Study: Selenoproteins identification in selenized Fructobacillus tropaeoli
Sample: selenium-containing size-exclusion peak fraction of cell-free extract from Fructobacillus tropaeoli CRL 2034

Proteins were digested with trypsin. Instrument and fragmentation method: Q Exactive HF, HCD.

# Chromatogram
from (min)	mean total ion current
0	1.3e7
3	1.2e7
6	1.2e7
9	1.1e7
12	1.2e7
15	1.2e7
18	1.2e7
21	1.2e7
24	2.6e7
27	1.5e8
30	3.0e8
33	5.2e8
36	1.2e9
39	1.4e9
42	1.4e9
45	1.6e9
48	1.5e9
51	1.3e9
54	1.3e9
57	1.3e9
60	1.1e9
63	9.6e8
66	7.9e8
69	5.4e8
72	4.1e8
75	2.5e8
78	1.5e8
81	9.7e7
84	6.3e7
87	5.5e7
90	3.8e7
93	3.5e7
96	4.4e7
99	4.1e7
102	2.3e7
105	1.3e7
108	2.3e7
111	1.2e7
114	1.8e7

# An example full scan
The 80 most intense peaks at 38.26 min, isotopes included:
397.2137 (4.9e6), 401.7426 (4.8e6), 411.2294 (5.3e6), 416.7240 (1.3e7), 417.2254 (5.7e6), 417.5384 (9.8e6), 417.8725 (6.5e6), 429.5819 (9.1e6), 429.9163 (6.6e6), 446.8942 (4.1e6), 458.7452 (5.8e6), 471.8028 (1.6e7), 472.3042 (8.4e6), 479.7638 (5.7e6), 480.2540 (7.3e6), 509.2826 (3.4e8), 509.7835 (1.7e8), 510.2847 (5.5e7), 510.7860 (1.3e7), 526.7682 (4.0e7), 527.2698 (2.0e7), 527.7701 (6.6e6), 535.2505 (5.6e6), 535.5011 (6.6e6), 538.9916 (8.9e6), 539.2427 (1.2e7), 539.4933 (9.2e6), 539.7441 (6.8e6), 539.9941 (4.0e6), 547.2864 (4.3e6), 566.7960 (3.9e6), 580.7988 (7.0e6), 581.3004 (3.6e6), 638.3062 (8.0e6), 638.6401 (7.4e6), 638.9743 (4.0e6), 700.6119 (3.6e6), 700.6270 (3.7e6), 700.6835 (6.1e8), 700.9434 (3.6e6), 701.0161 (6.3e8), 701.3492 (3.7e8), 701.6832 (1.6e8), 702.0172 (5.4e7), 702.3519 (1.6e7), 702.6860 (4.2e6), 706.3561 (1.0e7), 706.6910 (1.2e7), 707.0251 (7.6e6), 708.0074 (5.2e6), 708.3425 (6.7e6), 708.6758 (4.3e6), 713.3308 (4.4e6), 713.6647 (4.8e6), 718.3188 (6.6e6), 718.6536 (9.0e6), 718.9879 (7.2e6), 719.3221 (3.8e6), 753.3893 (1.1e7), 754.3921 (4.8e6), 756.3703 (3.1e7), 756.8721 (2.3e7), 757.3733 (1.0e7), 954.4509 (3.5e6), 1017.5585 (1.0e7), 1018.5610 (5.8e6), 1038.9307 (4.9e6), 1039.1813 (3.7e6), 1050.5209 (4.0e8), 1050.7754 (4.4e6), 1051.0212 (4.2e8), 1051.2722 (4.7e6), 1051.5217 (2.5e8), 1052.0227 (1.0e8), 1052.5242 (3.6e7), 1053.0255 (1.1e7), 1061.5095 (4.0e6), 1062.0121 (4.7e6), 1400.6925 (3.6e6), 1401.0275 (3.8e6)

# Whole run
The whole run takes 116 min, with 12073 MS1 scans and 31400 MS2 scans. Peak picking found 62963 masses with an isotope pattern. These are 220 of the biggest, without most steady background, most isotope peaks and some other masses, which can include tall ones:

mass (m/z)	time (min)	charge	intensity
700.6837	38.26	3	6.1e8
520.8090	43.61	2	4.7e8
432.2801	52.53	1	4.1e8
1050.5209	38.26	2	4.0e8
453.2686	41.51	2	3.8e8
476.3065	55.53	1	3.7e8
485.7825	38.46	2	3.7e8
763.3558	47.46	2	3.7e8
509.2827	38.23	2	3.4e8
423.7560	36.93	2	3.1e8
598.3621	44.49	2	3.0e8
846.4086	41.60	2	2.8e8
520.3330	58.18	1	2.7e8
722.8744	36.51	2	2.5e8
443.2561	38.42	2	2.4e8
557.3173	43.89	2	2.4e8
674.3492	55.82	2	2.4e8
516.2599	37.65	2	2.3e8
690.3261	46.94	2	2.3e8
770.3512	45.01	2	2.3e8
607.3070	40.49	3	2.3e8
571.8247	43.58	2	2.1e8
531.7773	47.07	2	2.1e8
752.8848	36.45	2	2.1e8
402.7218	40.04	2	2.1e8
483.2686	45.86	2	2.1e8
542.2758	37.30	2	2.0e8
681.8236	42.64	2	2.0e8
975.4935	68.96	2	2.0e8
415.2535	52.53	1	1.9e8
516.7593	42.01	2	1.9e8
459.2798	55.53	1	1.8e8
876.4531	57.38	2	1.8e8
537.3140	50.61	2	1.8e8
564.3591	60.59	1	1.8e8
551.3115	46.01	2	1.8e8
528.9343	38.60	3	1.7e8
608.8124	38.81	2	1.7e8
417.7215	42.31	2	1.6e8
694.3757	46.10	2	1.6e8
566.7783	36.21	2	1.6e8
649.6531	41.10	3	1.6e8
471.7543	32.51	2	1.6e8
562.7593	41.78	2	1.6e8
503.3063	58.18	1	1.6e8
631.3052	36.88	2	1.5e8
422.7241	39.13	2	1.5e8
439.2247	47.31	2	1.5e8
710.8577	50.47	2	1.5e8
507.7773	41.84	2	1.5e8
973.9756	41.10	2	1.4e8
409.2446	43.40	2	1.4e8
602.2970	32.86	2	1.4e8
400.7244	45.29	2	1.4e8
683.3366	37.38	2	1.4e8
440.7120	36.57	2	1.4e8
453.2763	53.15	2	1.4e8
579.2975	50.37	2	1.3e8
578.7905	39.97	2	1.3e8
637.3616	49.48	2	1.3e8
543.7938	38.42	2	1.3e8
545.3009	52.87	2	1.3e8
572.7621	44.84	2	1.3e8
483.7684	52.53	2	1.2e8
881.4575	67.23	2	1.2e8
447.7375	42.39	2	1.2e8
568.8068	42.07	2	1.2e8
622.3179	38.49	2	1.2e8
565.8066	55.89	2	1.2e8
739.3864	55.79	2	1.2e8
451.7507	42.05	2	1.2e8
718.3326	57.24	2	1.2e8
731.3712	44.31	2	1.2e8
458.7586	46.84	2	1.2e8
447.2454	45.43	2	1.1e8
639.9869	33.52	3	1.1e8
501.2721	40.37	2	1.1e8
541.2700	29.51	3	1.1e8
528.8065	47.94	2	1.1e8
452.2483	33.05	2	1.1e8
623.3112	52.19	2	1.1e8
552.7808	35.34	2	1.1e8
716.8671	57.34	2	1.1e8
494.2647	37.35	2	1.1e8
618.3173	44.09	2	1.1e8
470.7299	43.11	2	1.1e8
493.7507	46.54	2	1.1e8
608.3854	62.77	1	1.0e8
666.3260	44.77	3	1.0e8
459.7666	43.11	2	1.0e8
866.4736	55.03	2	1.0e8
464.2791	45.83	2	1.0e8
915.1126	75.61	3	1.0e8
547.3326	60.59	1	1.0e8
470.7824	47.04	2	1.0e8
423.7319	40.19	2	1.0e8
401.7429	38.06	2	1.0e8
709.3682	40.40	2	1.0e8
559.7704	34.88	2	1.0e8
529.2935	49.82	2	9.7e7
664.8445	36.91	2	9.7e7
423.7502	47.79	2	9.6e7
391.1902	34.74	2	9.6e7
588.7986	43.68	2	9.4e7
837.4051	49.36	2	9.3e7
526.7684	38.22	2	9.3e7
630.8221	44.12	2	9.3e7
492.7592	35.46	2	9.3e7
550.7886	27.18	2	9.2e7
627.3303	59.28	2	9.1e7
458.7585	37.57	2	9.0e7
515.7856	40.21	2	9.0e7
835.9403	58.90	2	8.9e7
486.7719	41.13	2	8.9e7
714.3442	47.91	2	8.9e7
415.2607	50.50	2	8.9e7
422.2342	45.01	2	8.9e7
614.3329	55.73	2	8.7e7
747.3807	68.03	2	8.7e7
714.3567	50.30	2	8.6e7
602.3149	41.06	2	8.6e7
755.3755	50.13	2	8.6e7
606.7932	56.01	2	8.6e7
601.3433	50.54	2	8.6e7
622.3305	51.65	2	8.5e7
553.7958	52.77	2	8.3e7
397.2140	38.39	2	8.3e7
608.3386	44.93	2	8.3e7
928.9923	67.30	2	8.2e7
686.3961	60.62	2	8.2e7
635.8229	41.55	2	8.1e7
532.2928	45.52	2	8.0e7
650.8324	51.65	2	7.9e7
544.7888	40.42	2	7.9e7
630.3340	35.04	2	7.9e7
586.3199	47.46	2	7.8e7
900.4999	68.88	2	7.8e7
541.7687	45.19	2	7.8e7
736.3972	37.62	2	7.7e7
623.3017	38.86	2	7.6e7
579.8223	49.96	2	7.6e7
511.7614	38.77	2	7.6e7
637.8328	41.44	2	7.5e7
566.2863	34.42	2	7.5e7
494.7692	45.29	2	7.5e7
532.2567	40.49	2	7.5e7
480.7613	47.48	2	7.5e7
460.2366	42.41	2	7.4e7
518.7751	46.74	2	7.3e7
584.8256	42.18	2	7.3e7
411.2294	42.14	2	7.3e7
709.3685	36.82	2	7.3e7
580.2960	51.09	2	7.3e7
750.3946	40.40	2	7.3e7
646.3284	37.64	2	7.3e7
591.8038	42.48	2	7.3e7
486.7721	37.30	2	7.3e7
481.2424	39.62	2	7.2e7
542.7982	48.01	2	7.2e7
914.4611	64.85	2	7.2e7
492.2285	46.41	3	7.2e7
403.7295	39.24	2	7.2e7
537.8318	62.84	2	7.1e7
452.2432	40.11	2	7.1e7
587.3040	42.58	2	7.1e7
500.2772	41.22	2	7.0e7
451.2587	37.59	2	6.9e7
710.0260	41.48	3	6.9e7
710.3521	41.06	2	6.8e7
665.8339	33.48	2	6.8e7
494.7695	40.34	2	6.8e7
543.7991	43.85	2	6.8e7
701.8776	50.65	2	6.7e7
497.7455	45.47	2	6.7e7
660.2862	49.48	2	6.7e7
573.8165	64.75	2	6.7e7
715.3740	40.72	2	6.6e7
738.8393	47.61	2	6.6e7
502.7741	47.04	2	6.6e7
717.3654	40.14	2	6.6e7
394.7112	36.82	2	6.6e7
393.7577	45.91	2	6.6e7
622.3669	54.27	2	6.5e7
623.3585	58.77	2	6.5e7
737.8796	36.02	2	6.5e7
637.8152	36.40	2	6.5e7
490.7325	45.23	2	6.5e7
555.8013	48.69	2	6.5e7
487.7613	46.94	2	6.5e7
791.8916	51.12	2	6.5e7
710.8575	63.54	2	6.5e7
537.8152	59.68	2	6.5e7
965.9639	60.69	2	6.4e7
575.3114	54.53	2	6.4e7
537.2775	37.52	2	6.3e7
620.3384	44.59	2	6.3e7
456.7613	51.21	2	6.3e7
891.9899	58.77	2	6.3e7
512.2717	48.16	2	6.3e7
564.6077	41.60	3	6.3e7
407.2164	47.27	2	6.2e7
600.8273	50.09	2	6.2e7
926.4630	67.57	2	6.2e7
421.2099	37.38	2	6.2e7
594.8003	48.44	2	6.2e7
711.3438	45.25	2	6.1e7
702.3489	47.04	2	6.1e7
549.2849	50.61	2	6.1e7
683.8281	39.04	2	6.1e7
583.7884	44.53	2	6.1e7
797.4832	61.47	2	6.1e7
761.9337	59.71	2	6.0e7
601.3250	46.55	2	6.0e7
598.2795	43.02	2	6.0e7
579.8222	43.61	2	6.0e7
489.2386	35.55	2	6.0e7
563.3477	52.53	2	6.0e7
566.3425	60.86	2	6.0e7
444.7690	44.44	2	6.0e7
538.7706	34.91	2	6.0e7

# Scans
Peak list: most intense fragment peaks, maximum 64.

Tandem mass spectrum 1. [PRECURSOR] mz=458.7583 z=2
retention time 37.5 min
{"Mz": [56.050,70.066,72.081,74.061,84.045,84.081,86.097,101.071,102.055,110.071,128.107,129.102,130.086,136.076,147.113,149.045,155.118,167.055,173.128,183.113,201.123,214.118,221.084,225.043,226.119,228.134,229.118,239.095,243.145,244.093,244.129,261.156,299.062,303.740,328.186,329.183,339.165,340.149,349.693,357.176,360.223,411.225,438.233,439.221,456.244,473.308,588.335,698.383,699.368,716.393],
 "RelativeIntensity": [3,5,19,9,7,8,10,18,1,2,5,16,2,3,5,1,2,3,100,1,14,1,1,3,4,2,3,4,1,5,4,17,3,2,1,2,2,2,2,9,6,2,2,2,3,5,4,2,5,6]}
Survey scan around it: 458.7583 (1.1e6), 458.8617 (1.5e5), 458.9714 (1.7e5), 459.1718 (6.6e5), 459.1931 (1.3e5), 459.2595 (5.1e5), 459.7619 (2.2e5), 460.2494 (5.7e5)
First choice: TVQDLVNK
Probability: 99%
Interpreted peaks:
mz,ion
72.081,V immonium
74.061,a1
84.045,Q-NH3 immonium
84.081,K-NH3 immonium
86.097,L/I immonium
101.071,Q immonium
129.102,y1-H2O
130.086,y1-NH3
147.113,y1
173.128,a2
183.113,b2-H2O
201.123,b2
214.118,internal VN
228.134,internal VQ
229.118,internal DL
243.145,y2-H2O
244.093,internal QD
244.129,y2-NH3
261.156,y2
328.186,internal DLV
329.183,b3
349.693,y6-H2O^2
357.176,internal QDL
360.223,y3
456.244,internal VQDL
473.308,y4
588.335,y5
698.383,y6-H2O
699.368,y6-NH3
716.393,y6

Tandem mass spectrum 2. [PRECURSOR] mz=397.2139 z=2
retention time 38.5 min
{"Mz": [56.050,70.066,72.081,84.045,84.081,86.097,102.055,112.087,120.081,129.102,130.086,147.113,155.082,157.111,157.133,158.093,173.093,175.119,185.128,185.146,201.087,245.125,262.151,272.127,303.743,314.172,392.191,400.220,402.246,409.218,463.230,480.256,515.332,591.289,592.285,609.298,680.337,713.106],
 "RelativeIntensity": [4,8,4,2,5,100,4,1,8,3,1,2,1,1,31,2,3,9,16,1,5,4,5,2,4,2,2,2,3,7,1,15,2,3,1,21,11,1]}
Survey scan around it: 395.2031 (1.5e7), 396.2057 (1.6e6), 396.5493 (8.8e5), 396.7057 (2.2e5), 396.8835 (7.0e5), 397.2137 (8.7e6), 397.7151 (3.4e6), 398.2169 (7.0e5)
First choice: LAEAFSR
Probability: 99%
Interpreted peaks:
mz,ion
84.045,E-H2O immonium
86.097,L/I immonium
102.055,E immonium
112.087,R-NH3 immonium
120.081,F immonium
157.133,a2
158.093,y1-NH3
173.093,internal AE-CO
175.119,y1
185.128,b2
201.087,internal AE
245.125,y2-NH3
262.151,y2
314.172,b3
392.191,y3-NH3
409.218,y3
463.230,y4-NH3
480.256,y4
591.289,y5-H2O
609.298,y5
680.337,y6

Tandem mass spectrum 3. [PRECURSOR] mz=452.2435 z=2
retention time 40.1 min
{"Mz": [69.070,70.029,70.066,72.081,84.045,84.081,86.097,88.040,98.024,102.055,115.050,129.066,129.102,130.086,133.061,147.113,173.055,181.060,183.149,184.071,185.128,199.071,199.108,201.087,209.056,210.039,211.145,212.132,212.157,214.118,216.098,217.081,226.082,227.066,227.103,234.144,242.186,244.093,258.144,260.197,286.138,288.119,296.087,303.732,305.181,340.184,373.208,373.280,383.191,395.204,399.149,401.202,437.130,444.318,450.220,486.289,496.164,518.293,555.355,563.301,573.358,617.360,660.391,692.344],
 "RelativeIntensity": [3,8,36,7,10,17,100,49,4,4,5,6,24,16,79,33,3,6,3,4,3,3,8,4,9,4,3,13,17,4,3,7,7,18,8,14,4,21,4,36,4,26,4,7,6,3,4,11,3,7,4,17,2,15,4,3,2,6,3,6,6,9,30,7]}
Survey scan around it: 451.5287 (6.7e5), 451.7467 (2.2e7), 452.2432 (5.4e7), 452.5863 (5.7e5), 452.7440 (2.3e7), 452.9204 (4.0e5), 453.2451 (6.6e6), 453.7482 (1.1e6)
First choice: DQSEALLK
Probability: 99%
Interpreted peaks:
mz,ion
84.045,E-H2O immonium
84.081,K-NH3 immonium
86.097,L/I immonium
88.040,a1
102.055,E immonium
129.102,y1-H2O
130.086,y1-NH3
147.113,y1
185.128,internal AL
199.071,internal SE-H2O
201.087,internal EA
216.098,a2
217.081,internal SE
226.082,b2-H2O
227.066,b2-NH3
242.186,y2-H2O
244.093,b2
260.197,y2
288.119,internal SEA
373.280,y3
401.202,internal SEAL
444.318,y4
555.355,y5-H2O
573.358,y5
660.391,y6

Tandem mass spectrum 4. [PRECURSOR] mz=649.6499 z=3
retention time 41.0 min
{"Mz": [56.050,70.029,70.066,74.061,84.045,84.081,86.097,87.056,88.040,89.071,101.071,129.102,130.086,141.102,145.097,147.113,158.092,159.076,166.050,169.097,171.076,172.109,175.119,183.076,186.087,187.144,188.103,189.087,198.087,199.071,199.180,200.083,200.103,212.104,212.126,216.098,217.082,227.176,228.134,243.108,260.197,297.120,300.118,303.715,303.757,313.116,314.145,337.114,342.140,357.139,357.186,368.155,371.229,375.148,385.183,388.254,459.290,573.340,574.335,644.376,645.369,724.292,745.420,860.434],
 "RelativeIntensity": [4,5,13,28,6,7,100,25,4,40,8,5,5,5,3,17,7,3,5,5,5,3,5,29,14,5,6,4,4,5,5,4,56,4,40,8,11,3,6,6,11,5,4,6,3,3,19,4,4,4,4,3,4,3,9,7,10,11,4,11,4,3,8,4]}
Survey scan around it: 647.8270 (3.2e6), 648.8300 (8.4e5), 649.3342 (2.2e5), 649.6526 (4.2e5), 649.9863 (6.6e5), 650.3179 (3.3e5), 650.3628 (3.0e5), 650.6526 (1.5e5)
First choice: AQNAGTDTLNTDTANAQLK
Probability: 99%
Interpreted peaks:
mz,ion
74.061,y1^2
84.045,Q-NH3 immonium
84.081,K-NH3 immonium
86.097,L/I immonium
87.056,N immonium
88.040,D immonium
101.071,Q immonium
129.102,y1-H2O
130.086,y1-NH3
147.113,y1
158.092,internal NA-CO
159.076,internal GT
172.109,a2
183.076,b2-NH3
186.087,internal NA
188.103,internal NT-CO
189.087,internal TD-CO
198.087,internal NT-H2O
199.071,internal TD-H2O
200.103,b2
216.098,internal NT
217.082,internal TD
228.134,internal LN
243.108,internal QN
260.197,y2
297.120,b3-NH3
314.145,b3
357.186,a4
368.155,b4-NH3
371.229,y3-NH3
385.183,b4
388.254,y3
459.290,y4
573.340,y5
644.376,y6
745.420,y7
860.434,y8

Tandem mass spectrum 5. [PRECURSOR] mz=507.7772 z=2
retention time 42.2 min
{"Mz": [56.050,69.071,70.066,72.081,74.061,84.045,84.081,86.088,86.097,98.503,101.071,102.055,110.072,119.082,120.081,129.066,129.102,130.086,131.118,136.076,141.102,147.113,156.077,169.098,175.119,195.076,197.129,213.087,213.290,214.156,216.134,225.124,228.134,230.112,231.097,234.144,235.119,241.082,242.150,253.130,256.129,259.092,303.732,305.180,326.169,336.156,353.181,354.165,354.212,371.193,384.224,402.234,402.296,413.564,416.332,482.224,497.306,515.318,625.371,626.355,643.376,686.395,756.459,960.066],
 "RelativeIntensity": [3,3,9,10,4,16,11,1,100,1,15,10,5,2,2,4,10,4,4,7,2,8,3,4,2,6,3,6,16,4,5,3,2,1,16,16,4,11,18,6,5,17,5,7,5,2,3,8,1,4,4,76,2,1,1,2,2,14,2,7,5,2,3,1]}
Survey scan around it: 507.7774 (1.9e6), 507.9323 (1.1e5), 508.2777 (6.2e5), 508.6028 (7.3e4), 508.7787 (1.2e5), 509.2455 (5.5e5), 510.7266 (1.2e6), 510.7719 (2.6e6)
First choice: EEIQIPASK
Probability: 99%
Interpreted peaks:
mz,ion
70.066,P immonium
84.045,E-H2O immonium
84.081,K-NH3 immonium
86.097,L/I immonium
101.071,Q immonium
102.055,a1
129.102,y1-H2O
130.086,y1-NH3
141.102,internal PA-CO
147.113,y1
169.098,internal PA
214.156,internal IQ-CO
216.134,y2-H2O
231.097,a2
234.144,y2
241.082,b2-H2O
242.150,internal IQ
256.129,internal PAS
259.092,b2
305.180,y3
353.181,internal EIQ-H2O
354.165,b3-H2O
371.193,internal EIQ
384.224,y4-H2O
402.234,y4
482.224,b4-H2O
497.306,y5-H2O
515.318,y5
625.371,y6-H2O
626.355,y6-NH3
643.376,y6
756.459,y7

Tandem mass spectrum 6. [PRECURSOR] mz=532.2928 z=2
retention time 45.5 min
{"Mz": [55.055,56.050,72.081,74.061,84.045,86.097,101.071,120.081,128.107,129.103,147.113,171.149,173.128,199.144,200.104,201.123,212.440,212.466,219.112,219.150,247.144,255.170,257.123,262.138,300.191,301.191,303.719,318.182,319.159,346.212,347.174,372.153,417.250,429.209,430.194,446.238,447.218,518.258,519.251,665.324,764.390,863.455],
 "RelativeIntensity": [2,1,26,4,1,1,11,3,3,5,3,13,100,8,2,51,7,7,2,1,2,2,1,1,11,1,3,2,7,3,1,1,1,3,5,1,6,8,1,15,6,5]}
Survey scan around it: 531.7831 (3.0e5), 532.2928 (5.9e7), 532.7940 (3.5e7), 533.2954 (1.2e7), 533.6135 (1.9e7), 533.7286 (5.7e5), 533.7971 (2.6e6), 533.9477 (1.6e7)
First choice: TVVVFAQGDK
Probability: 99%
Interpreted peaks:
mz,ion
72.081,V immonium
74.061,a1
84.045,Q-NH3 immonium
101.071,Q immonium
120.081,F immonium
129.103,y1-H2O
147.113,y1
171.149,internal VV-CO
173.128,a2
199.144,internal VV
200.104,internal AQ
201.123,b2
219.112,internal FA
219.150,internal VF-CO
247.144,internal VF
257.123,internal AQG
262.138,y2
300.191,b3
318.182,internal VFA
319.159,y3
346.212,internal VVF
372.153,internal AQGD
417.250,internal VVFA
429.209,y4-H2O
430.194,y4-NH3
446.238,internal VFAQ
447.218,y4
518.258,y5
665.324,y6
764.390,y7
863.455,y8

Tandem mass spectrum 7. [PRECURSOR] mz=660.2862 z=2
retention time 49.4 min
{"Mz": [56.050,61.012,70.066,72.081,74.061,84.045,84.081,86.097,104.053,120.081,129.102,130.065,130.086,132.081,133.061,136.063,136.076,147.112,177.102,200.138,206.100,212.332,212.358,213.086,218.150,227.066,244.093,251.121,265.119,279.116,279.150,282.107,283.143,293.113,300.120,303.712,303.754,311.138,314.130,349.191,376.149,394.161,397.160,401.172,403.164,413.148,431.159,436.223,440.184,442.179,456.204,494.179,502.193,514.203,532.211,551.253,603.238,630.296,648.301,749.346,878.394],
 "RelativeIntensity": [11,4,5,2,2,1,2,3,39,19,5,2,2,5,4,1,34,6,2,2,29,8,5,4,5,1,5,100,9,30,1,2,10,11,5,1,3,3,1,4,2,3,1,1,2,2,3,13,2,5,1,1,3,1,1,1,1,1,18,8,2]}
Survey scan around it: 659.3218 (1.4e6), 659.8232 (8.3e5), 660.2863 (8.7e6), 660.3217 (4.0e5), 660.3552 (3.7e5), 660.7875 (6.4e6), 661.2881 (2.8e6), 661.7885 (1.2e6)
First choice: MFYETPDSMAK
Probability: 99%
Interpreted peaks:
mz,ion
70.066,P immonium
74.061,T immonium
84.045,E-H2O immonium
84.081,K-NH3 immonium
104.053,M immonium
120.081,F immonium
129.102,y1-H2O
130.086,y1-NH3
136.076,Y immonium
147.112,y1
200.138,y2-H2O
213.086,internal PD
218.150,y2
251.121,a2
265.119,internal YE-CO
279.116,b2
282.107,internal PDS-H2O
283.143,internal FY-CO
293.113,internal YE
300.120,internal PDS
311.138,internal FY
349.191,y3
376.149,internal YET-H2O
394.161,internal YET
431.159,internal PDSM
436.223,y4
440.184,internal FYE
442.179,b3
502.193,internal PDSMA
551.253,y5
630.296,y6-H2O
648.301,y6
749.346,y7
878.394,y8

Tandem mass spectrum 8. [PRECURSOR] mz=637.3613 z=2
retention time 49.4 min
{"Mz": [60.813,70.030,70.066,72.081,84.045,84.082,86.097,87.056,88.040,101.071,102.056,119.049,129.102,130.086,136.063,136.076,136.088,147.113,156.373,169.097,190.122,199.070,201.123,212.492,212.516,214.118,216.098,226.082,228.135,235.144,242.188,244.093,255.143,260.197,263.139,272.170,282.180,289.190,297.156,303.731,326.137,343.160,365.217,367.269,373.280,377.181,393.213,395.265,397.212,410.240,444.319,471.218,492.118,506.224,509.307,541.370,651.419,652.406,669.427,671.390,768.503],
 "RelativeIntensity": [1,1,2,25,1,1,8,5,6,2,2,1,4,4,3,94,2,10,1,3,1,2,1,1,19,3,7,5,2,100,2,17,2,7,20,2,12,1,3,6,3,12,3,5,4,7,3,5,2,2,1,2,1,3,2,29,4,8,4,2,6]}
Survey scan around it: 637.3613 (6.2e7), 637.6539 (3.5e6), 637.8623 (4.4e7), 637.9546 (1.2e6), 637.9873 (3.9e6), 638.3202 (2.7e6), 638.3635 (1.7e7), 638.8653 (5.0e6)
First choice: YVNEVQPALIK
Probability: 99%
Interpreted peaks:
mz,ion
70.066,P immonium
72.081,V immonium
84.045,E-H2O immonium
84.082,K-NH3 immonium
86.097,L/I immonium
87.056,N immonium
101.071,Q immonium
102.056,E immonium
129.102,y1-H2O
130.086,y1-NH3
136.076,Y immonium
147.113,y1
169.097,internal PA
214.118,internal VN
216.098,internal NE-CO
226.082,internal NE-H2O
228.135,internal VQ
235.144,a2
242.188,y2-H2O
244.093,internal NE
260.197,y2
263.139,b2
282.180,internal PAL
297.156,internal QPA
343.160,internal VNE
373.280,y3
377.181,b3
395.265,internal PALI
410.240,internal QPAL
444.319,y4
471.218,internal NEVQ
506.224,b4
541.370,y5
652.406,y6-NH3
669.427,y6
768.503,y7

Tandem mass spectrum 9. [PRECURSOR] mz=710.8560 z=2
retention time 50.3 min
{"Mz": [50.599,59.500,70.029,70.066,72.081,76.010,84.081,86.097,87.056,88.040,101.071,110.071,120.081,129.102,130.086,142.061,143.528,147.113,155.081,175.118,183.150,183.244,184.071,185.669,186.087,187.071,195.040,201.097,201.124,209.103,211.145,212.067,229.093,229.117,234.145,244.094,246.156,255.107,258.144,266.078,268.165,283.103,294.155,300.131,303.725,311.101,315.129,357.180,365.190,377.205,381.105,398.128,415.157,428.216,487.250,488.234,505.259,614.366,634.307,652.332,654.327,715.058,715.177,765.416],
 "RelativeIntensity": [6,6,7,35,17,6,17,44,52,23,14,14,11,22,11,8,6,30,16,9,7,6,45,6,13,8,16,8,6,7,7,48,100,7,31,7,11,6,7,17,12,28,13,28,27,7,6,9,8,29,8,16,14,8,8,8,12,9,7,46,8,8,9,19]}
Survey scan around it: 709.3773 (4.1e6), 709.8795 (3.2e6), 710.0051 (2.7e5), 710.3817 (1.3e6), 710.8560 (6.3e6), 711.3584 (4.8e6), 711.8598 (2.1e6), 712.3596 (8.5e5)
First choice: NNADQLIFQTEK
Probability: 99%
Interpreted peaks:
mz,ion
84.081,K-NH3 immonium
86.097,L/I immonium
87.056,a1
88.040,D immonium
101.071,Q immonium
120.081,F immonium
129.102,y1-H2O
130.086,y1-NH3
147.113,y1
186.087,internal NA
187.071,internal AD
201.097,a2
212.067,b2-NH3
229.093,b2
244.094,internal DQ
258.144,y2-H2O
283.103,b3-NH3
300.131,b3
315.129,internal ADQ
357.180,internal DQL
377.205,y3
398.128,b4-NH3
415.157,b4
428.216,internal ADQL
487.250,y4-H2O
488.234,y4-NH3
505.259,y4
652.332,y5
765.416,y6

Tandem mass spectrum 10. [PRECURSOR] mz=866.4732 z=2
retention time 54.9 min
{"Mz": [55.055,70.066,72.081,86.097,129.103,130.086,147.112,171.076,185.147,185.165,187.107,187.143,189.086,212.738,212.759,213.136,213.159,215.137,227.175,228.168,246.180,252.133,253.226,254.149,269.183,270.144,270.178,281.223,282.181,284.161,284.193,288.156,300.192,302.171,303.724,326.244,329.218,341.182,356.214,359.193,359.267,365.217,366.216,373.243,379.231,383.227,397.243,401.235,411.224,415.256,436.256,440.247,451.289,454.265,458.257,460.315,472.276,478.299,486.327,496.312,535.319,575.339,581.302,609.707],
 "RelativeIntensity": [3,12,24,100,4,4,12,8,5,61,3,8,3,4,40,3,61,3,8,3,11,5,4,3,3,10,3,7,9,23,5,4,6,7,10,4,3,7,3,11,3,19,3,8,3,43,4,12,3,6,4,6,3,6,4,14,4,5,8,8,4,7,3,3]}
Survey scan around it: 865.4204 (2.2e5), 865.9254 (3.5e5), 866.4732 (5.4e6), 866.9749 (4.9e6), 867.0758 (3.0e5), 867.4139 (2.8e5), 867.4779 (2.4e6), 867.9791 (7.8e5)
First choice: IVSTLGPSSTDVDTIVK
Probability: 99%
Interpreted peaks:
mz,ion
70.066,P immonium
72.081,V immonium
86.097,L/I immonium
129.103,y1-H2O
130.086,y1-NH3
147.112,y1
171.076,internal ST-H2O
185.165,a2
187.107,internal VS
187.143,internal TL-CO
189.086,internal ST
213.159,b2
215.137,internal TL
228.168,y2-H2O
246.180,y2
270.144,internal VST-H2O
282.181,b3-H2O
284.161,internal STL-H2O
288.156,internal VST
300.192,b3
302.171,internal STL
359.193,internal STLG
359.267,y3
373.243,a4
383.227,b4-H2O
401.235,b4
460.315,y4
496.312,b5-H2O
575.339,y5
581.302,y11^2

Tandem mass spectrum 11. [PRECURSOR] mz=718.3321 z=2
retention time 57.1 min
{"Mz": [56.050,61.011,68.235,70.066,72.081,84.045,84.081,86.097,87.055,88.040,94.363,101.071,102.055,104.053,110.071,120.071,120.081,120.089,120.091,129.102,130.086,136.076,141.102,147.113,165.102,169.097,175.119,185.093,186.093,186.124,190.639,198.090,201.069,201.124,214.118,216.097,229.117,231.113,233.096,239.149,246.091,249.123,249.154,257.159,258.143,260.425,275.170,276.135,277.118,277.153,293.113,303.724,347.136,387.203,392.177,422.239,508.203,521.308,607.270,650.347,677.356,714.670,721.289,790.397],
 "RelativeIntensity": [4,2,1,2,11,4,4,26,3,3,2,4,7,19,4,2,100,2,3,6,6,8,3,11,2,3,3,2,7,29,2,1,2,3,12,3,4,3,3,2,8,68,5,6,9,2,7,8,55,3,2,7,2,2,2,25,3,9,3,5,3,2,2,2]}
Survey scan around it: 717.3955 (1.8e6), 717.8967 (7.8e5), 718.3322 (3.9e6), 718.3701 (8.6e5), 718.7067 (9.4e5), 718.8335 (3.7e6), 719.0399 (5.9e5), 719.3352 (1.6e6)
First choice: FEMNTYEVFQK
Probability: 99%
Interpreted peaks:
mz,ion
72.081,V immonium
84.045,E-H2O immonium
84.081,K-NH3 immonium
87.055,N immonium
101.071,Q immonium
102.055,E immonium
104.053,M immonium
120.081,F immonium
129.102,y1-H2O
130.086,y1-NH3
136.076,Y immonium
147.113,y1
201.124,internal EV-CO
216.097,internal NT
229.117,internal EV
246.091,internal MN
249.123,a2
257.159,y2-H2O
258.143,y2-NH3
275.170,y2
276.135,internal FQ
277.118,b2
293.113,internal YE
347.136,internal MNT
422.239,y3
508.203,internal NTYE
521.308,y4
650.347,y5

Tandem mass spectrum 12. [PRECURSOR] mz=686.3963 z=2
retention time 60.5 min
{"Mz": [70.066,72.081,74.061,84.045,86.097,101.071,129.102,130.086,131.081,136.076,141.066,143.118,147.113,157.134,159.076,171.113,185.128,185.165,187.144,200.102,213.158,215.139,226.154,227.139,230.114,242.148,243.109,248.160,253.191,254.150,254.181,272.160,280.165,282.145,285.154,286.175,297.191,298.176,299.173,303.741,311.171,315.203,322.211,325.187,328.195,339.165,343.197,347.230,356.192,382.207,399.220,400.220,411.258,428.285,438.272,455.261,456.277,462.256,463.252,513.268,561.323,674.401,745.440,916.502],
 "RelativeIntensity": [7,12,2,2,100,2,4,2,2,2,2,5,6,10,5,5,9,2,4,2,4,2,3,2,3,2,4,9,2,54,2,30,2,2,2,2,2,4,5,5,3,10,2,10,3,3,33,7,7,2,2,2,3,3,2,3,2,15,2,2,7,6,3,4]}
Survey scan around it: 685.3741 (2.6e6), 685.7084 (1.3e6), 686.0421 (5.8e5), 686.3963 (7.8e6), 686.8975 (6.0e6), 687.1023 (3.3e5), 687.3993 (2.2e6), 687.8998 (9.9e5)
First choice: GTLAIGNALVDVTK
Probability: 99%
Interpreted peaks:
mz,ion
72.081,V immonium
74.061,T immonium
86.097,L/I immonium
129.102,y1-H2O
130.086,y1-NH3
131.081,a2
141.066,b2-H2O
143.118,internal IG-CO
147.113,y1
157.134,internal LA-CO
159.076,b2
171.113,internal IG
185.128,internal LA
185.165,internal LV-CO
187.144,internal TL-CO
213.158,internal LV
215.139,internal TL
242.148,internal AIG
243.109,internal GNA
248.160,y2
254.150,b3-H2O
272.160,b3
285.154,internal IGN
286.175,internal TLA
299.173,internal NAL
315.203,a4
325.187,b4-H2O
343.197,b4
347.230,y3
356.192,internal AIGN
399.220,internal ALVD
428.285,a5
438.272,b5-H2O
456.277,b5
462.256,y4
561.323,y5
674.401,y6
745.440,y7
916.502,y9

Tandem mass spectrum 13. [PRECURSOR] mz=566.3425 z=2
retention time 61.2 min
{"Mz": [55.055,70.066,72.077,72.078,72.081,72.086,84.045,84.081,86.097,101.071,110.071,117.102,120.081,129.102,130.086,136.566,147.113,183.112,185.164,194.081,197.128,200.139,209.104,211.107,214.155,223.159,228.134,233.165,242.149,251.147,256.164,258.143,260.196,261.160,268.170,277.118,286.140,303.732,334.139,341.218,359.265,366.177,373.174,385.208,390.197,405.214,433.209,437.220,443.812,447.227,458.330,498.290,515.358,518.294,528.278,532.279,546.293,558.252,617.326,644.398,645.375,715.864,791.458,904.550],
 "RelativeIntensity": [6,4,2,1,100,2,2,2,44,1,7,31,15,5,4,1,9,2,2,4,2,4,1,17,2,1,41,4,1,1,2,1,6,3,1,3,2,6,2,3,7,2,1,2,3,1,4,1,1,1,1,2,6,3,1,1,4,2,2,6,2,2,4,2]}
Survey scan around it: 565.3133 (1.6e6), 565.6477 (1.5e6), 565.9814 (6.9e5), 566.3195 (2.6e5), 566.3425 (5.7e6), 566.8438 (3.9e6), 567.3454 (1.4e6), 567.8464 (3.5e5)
First choice: VQLFEGVVIK
Probability: 99%
Interpreted peaks:
mz,ion
72.081,V immonium
84.045,E-H2O immonium
84.081,K-NH3 immonium
86.097,L/I immonium
101.071,Q immonium
120.081,F immonium
129.102,y1-H2O
130.086,y1-NH3
147.113,y1
200.139,a2
211.107,b2-NH3
214.155,internal QL-CO
228.134,b2
233.165,internal LF-CO
242.149,internal QL
256.164,internal GVV
260.196,y2
261.160,internal LF
277.118,internal FE
286.140,internal EGV
334.139,internal FEG
341.218,b3
359.265,y3
385.208,internal EGVV
433.209,internal FEGV
447.227,internal LFEG
458.330,y4
515.358,y5
617.326,b5
644.398,y6
904.550,y8

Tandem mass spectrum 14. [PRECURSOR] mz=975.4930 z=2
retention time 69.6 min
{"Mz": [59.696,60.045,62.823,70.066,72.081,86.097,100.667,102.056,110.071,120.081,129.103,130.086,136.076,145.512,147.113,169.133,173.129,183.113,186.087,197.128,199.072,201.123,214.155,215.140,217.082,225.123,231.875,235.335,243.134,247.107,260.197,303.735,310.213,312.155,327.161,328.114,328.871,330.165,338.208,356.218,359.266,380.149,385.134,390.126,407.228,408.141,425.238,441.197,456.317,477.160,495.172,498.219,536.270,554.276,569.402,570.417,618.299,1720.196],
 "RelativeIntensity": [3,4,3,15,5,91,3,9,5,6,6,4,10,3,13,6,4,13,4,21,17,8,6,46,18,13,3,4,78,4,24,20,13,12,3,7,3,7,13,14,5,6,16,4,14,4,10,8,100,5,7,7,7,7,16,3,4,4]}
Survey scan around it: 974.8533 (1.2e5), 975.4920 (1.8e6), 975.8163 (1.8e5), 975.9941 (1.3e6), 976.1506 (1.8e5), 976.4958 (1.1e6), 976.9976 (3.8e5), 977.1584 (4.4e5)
First choice: ELLSEYDFPGDDIPVIK
Probability: 90%
Interpreted peaks:
mz,ion
60.045,S immonium
70.066,P immonium
72.081,V immonium
86.097,L/I immonium
102.056,a1
120.081,F immonium
129.103,y1-H2O
130.086,y1-NH3
136.076,Y immonium
147.113,y1
169.133,internal PV-CO
173.129,internal LS-CO
183.113,internal LS-H2O
197.128,internal PV
199.072,internal SE-H2O
201.123,internal LS
215.140,a2
217.082,internal SE
225.123,b2-H2O
243.134,b2
260.197,y2
310.213,internal IPV
312.155,internal LSE-H2O
330.165,internal LSE
338.208,b3-H2O
356.218,b3
359.266,y3
385.134,internal PGDD
390.126,internal EYD-H2O
408.141,internal EYD
425.238,b4-H2O
441.197,internal DDIP
456.317,y4
495.172,internal SEYD
498.219,internal PGDDI
554.276,b5-H2O
569.402,y5

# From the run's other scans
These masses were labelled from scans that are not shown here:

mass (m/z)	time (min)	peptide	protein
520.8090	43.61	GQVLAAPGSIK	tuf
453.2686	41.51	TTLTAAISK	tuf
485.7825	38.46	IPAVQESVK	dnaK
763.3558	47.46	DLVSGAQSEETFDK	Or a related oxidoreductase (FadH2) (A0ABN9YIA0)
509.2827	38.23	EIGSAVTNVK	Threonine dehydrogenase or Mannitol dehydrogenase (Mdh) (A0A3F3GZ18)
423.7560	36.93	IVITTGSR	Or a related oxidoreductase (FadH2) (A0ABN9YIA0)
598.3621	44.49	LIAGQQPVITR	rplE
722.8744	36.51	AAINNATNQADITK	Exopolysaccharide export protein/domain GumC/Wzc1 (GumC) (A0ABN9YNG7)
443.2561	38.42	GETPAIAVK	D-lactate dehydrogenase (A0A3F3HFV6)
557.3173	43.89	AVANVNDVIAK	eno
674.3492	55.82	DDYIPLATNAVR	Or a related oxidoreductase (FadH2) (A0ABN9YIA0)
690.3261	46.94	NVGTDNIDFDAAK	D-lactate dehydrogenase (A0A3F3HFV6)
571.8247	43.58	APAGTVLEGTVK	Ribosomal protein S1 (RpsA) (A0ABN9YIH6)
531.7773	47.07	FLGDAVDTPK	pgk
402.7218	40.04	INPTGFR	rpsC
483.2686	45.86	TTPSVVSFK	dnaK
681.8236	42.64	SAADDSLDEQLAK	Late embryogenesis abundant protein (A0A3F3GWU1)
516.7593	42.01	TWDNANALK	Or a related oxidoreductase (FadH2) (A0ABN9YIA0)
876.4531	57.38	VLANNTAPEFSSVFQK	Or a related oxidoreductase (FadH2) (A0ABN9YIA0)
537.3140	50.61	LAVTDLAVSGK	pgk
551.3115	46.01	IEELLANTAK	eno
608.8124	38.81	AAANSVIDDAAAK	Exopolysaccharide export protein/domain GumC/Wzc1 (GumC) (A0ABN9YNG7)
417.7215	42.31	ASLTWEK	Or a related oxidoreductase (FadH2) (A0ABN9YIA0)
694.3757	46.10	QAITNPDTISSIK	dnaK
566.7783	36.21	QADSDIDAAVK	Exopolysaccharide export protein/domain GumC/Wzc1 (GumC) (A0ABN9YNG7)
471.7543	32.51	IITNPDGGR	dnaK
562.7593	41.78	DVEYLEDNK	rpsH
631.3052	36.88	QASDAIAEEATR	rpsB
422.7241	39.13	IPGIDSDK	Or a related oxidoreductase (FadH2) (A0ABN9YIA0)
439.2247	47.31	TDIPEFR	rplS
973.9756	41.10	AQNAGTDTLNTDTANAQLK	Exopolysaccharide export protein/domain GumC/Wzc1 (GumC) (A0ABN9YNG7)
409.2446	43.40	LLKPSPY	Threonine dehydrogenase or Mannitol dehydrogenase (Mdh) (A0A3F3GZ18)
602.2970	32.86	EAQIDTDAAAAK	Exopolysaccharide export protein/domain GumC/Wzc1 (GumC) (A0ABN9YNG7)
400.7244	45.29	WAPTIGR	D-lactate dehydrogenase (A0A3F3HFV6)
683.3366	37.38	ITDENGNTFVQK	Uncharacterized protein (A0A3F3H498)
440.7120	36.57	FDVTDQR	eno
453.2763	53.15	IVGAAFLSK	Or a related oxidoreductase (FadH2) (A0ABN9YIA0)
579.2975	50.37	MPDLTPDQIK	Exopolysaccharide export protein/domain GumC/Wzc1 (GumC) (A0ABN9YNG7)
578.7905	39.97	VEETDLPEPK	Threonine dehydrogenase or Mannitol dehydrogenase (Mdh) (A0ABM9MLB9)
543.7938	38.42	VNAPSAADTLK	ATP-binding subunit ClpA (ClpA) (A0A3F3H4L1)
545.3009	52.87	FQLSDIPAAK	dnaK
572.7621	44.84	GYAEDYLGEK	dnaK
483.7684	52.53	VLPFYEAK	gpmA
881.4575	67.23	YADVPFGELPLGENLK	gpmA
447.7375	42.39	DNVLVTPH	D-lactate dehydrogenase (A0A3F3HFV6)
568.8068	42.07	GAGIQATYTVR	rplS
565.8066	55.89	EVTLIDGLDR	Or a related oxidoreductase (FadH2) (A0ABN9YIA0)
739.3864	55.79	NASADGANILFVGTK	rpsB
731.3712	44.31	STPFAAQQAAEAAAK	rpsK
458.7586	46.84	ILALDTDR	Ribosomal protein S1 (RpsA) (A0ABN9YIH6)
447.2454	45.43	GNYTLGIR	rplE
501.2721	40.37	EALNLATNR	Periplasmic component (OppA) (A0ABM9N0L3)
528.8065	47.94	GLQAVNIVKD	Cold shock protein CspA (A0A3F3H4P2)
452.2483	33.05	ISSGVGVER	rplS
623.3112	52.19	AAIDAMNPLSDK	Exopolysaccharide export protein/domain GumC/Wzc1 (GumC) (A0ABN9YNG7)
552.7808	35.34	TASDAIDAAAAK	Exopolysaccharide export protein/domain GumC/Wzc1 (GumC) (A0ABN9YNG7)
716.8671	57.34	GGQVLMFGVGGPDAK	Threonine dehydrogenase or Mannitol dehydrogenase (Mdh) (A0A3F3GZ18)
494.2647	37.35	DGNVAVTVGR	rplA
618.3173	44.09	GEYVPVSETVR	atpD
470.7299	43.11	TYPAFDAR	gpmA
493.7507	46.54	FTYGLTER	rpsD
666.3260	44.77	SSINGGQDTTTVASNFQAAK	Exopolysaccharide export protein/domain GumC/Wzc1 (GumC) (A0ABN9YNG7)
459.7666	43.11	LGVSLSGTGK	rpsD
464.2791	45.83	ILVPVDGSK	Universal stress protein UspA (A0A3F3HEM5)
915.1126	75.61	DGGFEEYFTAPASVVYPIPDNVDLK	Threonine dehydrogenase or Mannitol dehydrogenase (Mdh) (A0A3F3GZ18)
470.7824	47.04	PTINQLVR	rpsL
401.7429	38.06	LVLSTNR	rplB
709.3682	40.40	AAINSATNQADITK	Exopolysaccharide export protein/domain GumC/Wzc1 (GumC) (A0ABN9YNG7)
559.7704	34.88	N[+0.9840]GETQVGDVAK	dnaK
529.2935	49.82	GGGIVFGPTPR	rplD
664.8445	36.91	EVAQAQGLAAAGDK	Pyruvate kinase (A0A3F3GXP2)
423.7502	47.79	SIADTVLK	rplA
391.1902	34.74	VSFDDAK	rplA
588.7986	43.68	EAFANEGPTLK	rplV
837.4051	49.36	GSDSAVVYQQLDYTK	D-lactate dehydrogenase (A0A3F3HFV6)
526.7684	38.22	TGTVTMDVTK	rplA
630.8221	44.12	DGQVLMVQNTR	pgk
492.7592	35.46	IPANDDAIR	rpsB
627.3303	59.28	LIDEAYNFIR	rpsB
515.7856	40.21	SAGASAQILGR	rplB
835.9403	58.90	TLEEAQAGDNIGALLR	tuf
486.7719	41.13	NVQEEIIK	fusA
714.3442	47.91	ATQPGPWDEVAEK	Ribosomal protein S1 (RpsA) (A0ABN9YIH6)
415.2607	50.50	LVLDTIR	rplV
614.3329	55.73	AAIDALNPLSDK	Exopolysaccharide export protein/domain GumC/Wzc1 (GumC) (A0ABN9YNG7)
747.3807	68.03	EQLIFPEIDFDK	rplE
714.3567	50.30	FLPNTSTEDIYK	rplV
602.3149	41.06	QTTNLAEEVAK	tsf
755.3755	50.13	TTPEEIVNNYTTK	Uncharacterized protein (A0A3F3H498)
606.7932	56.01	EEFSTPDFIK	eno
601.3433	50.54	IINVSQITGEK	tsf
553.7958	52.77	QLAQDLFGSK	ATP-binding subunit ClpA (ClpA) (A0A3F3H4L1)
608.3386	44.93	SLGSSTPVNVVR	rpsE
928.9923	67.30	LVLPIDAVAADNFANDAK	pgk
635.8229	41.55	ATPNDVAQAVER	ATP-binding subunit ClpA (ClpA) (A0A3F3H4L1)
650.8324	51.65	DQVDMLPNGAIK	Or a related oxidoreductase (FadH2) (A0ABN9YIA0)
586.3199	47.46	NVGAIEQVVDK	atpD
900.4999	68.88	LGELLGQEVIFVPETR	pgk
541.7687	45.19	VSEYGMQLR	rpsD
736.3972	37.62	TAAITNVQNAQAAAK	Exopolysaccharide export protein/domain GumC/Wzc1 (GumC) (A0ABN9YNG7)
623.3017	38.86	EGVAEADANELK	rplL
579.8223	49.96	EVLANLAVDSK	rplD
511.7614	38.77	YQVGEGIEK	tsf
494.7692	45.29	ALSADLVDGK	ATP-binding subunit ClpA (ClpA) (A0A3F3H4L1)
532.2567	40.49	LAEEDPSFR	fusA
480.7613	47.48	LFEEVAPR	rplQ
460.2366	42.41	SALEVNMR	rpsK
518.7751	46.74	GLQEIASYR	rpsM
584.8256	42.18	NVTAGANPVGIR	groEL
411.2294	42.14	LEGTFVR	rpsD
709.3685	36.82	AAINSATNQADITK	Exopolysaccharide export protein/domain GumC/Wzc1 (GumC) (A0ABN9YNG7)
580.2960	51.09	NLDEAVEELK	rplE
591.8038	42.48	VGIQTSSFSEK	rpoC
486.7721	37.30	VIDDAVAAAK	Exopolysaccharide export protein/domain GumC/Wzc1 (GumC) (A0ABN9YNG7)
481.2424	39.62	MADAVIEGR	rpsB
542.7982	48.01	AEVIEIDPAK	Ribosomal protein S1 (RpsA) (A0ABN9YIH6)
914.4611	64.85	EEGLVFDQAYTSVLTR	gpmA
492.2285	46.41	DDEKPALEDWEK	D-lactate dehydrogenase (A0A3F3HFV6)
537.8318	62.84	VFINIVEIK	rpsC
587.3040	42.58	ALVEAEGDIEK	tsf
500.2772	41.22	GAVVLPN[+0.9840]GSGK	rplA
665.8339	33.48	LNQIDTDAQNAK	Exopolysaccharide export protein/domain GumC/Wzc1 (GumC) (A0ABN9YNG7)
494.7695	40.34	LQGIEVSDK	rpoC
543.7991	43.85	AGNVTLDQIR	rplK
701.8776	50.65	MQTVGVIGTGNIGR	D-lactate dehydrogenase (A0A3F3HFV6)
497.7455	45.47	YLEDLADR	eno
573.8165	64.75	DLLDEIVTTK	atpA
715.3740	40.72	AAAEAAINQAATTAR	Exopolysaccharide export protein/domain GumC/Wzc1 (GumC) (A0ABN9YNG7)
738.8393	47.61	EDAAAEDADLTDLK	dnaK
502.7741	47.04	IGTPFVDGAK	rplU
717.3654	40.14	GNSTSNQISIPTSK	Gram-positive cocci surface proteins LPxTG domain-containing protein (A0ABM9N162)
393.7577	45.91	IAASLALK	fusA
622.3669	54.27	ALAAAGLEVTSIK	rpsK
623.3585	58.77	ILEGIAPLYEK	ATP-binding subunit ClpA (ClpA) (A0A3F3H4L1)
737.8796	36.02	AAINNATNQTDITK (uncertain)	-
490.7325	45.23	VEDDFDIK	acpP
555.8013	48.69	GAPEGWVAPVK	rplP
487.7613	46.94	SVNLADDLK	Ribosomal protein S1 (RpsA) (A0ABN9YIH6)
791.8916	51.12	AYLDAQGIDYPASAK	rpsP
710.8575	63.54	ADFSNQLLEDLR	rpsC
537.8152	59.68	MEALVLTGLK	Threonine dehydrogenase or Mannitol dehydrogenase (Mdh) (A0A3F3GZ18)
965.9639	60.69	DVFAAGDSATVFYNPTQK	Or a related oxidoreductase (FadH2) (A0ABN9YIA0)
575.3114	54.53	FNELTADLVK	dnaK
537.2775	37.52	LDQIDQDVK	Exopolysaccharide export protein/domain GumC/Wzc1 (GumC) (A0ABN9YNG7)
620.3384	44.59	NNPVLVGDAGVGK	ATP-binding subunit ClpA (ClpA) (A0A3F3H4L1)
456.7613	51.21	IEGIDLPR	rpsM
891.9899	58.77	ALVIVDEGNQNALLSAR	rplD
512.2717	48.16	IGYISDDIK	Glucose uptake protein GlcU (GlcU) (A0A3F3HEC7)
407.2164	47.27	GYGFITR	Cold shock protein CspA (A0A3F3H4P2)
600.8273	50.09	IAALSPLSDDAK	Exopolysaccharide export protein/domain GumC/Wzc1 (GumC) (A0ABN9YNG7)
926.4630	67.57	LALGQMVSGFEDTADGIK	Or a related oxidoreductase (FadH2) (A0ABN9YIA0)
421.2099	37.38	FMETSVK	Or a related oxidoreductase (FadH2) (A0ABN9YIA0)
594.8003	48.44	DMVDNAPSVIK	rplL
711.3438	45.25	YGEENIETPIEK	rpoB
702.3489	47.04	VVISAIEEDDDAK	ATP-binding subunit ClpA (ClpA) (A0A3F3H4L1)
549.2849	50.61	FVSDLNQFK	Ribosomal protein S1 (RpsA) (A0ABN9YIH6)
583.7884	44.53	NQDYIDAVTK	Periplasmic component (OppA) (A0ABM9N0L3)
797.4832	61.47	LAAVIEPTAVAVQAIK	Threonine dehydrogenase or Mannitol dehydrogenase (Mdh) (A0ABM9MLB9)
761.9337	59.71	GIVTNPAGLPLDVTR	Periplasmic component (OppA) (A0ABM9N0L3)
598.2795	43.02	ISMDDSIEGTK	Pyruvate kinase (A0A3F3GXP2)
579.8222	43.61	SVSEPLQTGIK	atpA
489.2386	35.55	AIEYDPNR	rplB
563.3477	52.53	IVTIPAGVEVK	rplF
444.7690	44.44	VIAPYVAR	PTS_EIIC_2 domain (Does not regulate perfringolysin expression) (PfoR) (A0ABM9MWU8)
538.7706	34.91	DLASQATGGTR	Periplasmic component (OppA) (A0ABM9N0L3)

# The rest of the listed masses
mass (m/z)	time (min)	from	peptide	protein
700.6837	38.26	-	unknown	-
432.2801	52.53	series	likely an ethoxylated polymer, one of a series 44.026 Da apart in neutral mass	-
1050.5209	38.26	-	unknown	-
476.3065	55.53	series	likely an ethoxylated polymer, one of a series 44.026 Da apart in neutral mass	-
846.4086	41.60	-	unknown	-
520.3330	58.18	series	likely an ethoxylated polymer, one of a series 44.026 Da apart in neutral mass	-
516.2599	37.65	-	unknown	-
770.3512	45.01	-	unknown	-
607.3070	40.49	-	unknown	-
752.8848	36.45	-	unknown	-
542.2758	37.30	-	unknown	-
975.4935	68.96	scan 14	ELLSEYDFPGDDIPVIK	tuf
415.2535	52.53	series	likely an ethoxylated polymer, one of a series 44.026 Da apart in neutral mass	-
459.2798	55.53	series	likely an ethoxylated polymer, one of a series 44.026 Da apart in neutral mass	-
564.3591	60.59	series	likely an ethoxylated polymer, one of a series 44.026 Da apart in neutral mass	-
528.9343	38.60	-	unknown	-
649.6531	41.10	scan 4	AQNAGTDTLNTDTANAQLK	Exopolysaccharide export protein/domain GumC/Wzc1 (GumC) (A0ABN9YNG7)
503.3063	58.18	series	likely an ethoxylated polymer, one of a series 44.026 Da apart in neutral mass	-
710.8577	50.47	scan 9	NNADQLIFQTEK	dnaK
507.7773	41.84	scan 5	EEIQIPASK	DNA-binding protein HU (A0A3F3H072)
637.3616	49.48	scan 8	YVNEVQPALIK	rplE
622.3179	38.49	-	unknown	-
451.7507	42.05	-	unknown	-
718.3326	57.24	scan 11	FEMNTYEVFQK	Threonine dehydrogenase or Mannitol dehydrogenase (Mdh) (A0A3F3GZ18)
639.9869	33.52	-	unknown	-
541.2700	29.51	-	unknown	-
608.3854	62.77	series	likely an ethoxylated polymer, one of a series 44.026 Da apart in neutral mass	-
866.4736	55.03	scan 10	IVSTLGPSSTDVDTIVK	Pyruvate kinase (A0A3F3GXP2)
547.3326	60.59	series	likely an ethoxylated polymer, one of a series 44.026 Da apart in neutral mass	-
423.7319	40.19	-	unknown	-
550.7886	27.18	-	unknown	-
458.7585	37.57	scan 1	TVQDLVNK	acpP
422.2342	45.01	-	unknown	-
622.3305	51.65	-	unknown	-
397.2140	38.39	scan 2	LAEAFSR	Ribosomal protein S1 (RpsA) (A0ABN9YIH6)
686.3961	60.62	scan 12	GTLAIGNALVDVTK	pgk
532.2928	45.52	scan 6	TVVVFAQGDK	rplA
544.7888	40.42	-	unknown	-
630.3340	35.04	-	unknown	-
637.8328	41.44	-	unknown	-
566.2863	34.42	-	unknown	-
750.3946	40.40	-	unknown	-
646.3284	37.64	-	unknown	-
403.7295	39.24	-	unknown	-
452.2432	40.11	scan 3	DQSEALLK	atpF
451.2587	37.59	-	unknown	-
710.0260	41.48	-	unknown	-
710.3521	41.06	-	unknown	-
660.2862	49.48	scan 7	MFYETPDSMAK	Or a related oxidoreductase (FadH2) (A0ABN9YIA0)
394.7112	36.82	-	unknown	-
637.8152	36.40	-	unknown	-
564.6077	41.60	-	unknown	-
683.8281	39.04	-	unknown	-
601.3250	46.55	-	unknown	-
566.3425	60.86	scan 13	VQLFEGVVIK	rplS

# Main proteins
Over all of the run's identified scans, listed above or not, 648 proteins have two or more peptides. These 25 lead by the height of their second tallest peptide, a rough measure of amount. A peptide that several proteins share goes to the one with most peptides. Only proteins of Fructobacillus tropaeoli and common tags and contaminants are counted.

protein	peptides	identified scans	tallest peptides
Elongation factor Tu (tuf, A0A3F3H228)	34	264	4.7e8 3.8e8 3.8e8
Or a related oxidoreductase (FadH2) (R53137_KAKDMLNK_00078, A0ABN9YIA0)	51	187	3.7e8 3.1e8 2.4e8
D-lactate dehydrogenase (FTRO_0060350, A0A3F3HFV6)	29	85	2.4e8 2.3e8 1.4e8
Chaperone protein DnaK (dnaK, A0ABN9YJH5)	48	179	3.7e8 2.1e8 1.9e8
Phosphoglycerate kinase (pgk, A0A3F3H4C0)	37	174	2.1e8 1.8e8 1.0e8
Enolase (eno, A0A3F3HFR4)	29	110	2.4e8 1.8e8 1.4e8
Exopolysaccharide export protein/domain GumC/Wzc1 (GumC) (R53137_KAKDMLNK_00104, A0ABN9YNG7)	148	307	2.5e8 1.7e8 1.6e8
Trypsin (P00761, Sus scrofa), a common contaminant	4	18	1.9e8 1.6e8 3.0e7
Threonine dehydrogenase or Mannitol dehydrogenase (Mdh) (FTRO_0013510, A0A3F3GZ18)	22	79	3.4e8 1.4e8 1.2e8
Large ribosomal subunit protein uL5 (rplE, A0A3F3HBK9)	18	63	3.0e8 1.3e8 1.1e8
Small ribosomal subunit protein uS2 (rpsB, A0A3F3H1K1)	20	89	1.5e8 1.2e8 9.3e7
2,3-bisphosphoglycerate-dependent phosphoglycerate mutase (gpmA, A0A3F3HHC1)	18	58	1.2e8 1.2e8 1.1e8
Ribosomal protein S1 (RpsA) (R53137_KAKDMLNK_00085, A0ABN9YIH6)	28	46	2.1e8 1.2e8 8.9e7
Large ribosomal subunit protein bL19 (rplS, A0A3F3GX72)	11	19	1.5e8 1.2e8 1.1e8
Small ribosomal subunit protein uS4 (rpsD, A0A3F3HEL2)	17	47	1.1e8 1.0e8 7.8e7
Pyruvate kinase (FTRO_0020520, A0A3F3GXP2)	33	109	1.0e8 9.7e7 6.0e7
Large ribosomal subunit protein uL1 (rplA, A0A3F3H4S8)	16	49	1.1e8 9.6e7 9.6e7
Small ribosomal subunit protein uS3 (rpsC, A0A3F3H220)	15	99	2.1e8 9.1e7 7.1e7
Large ribosomal subunit protein uL2 (rplB, A0A3F3HFL8)	11	38	1.0e8 9.0e7 6.0e7
Large ribosomal subunit protein uL22 (rplV, A0A3F3H3R2)	10	26	9.4e7 8.9e7 8.6e7
Elongation factor Ts (tsf, A0A3F3GZQ5)	21	70	8.6e7 8.6e7 7.6e7
Uncharacterized protein (FTRO_0310020, A0A3F3H498)	4	11	1.4e8 8.6e7 3.3e7
ATP-binding subunit ClpA (ClpA) (FTRO_0080070, A0A3F3H4L1)	47	123	1.3e8 8.3e7 8.1e7
ATP synthase subunit beta (atpD, A0A3F3H0Q5)	27	80	1.1e8 7.8e7 5.9e7
Large ribosomal subunit protein uL4 (rplD, A0A3F3H028)	13	26	9.7e7 7.6e7 6.3e7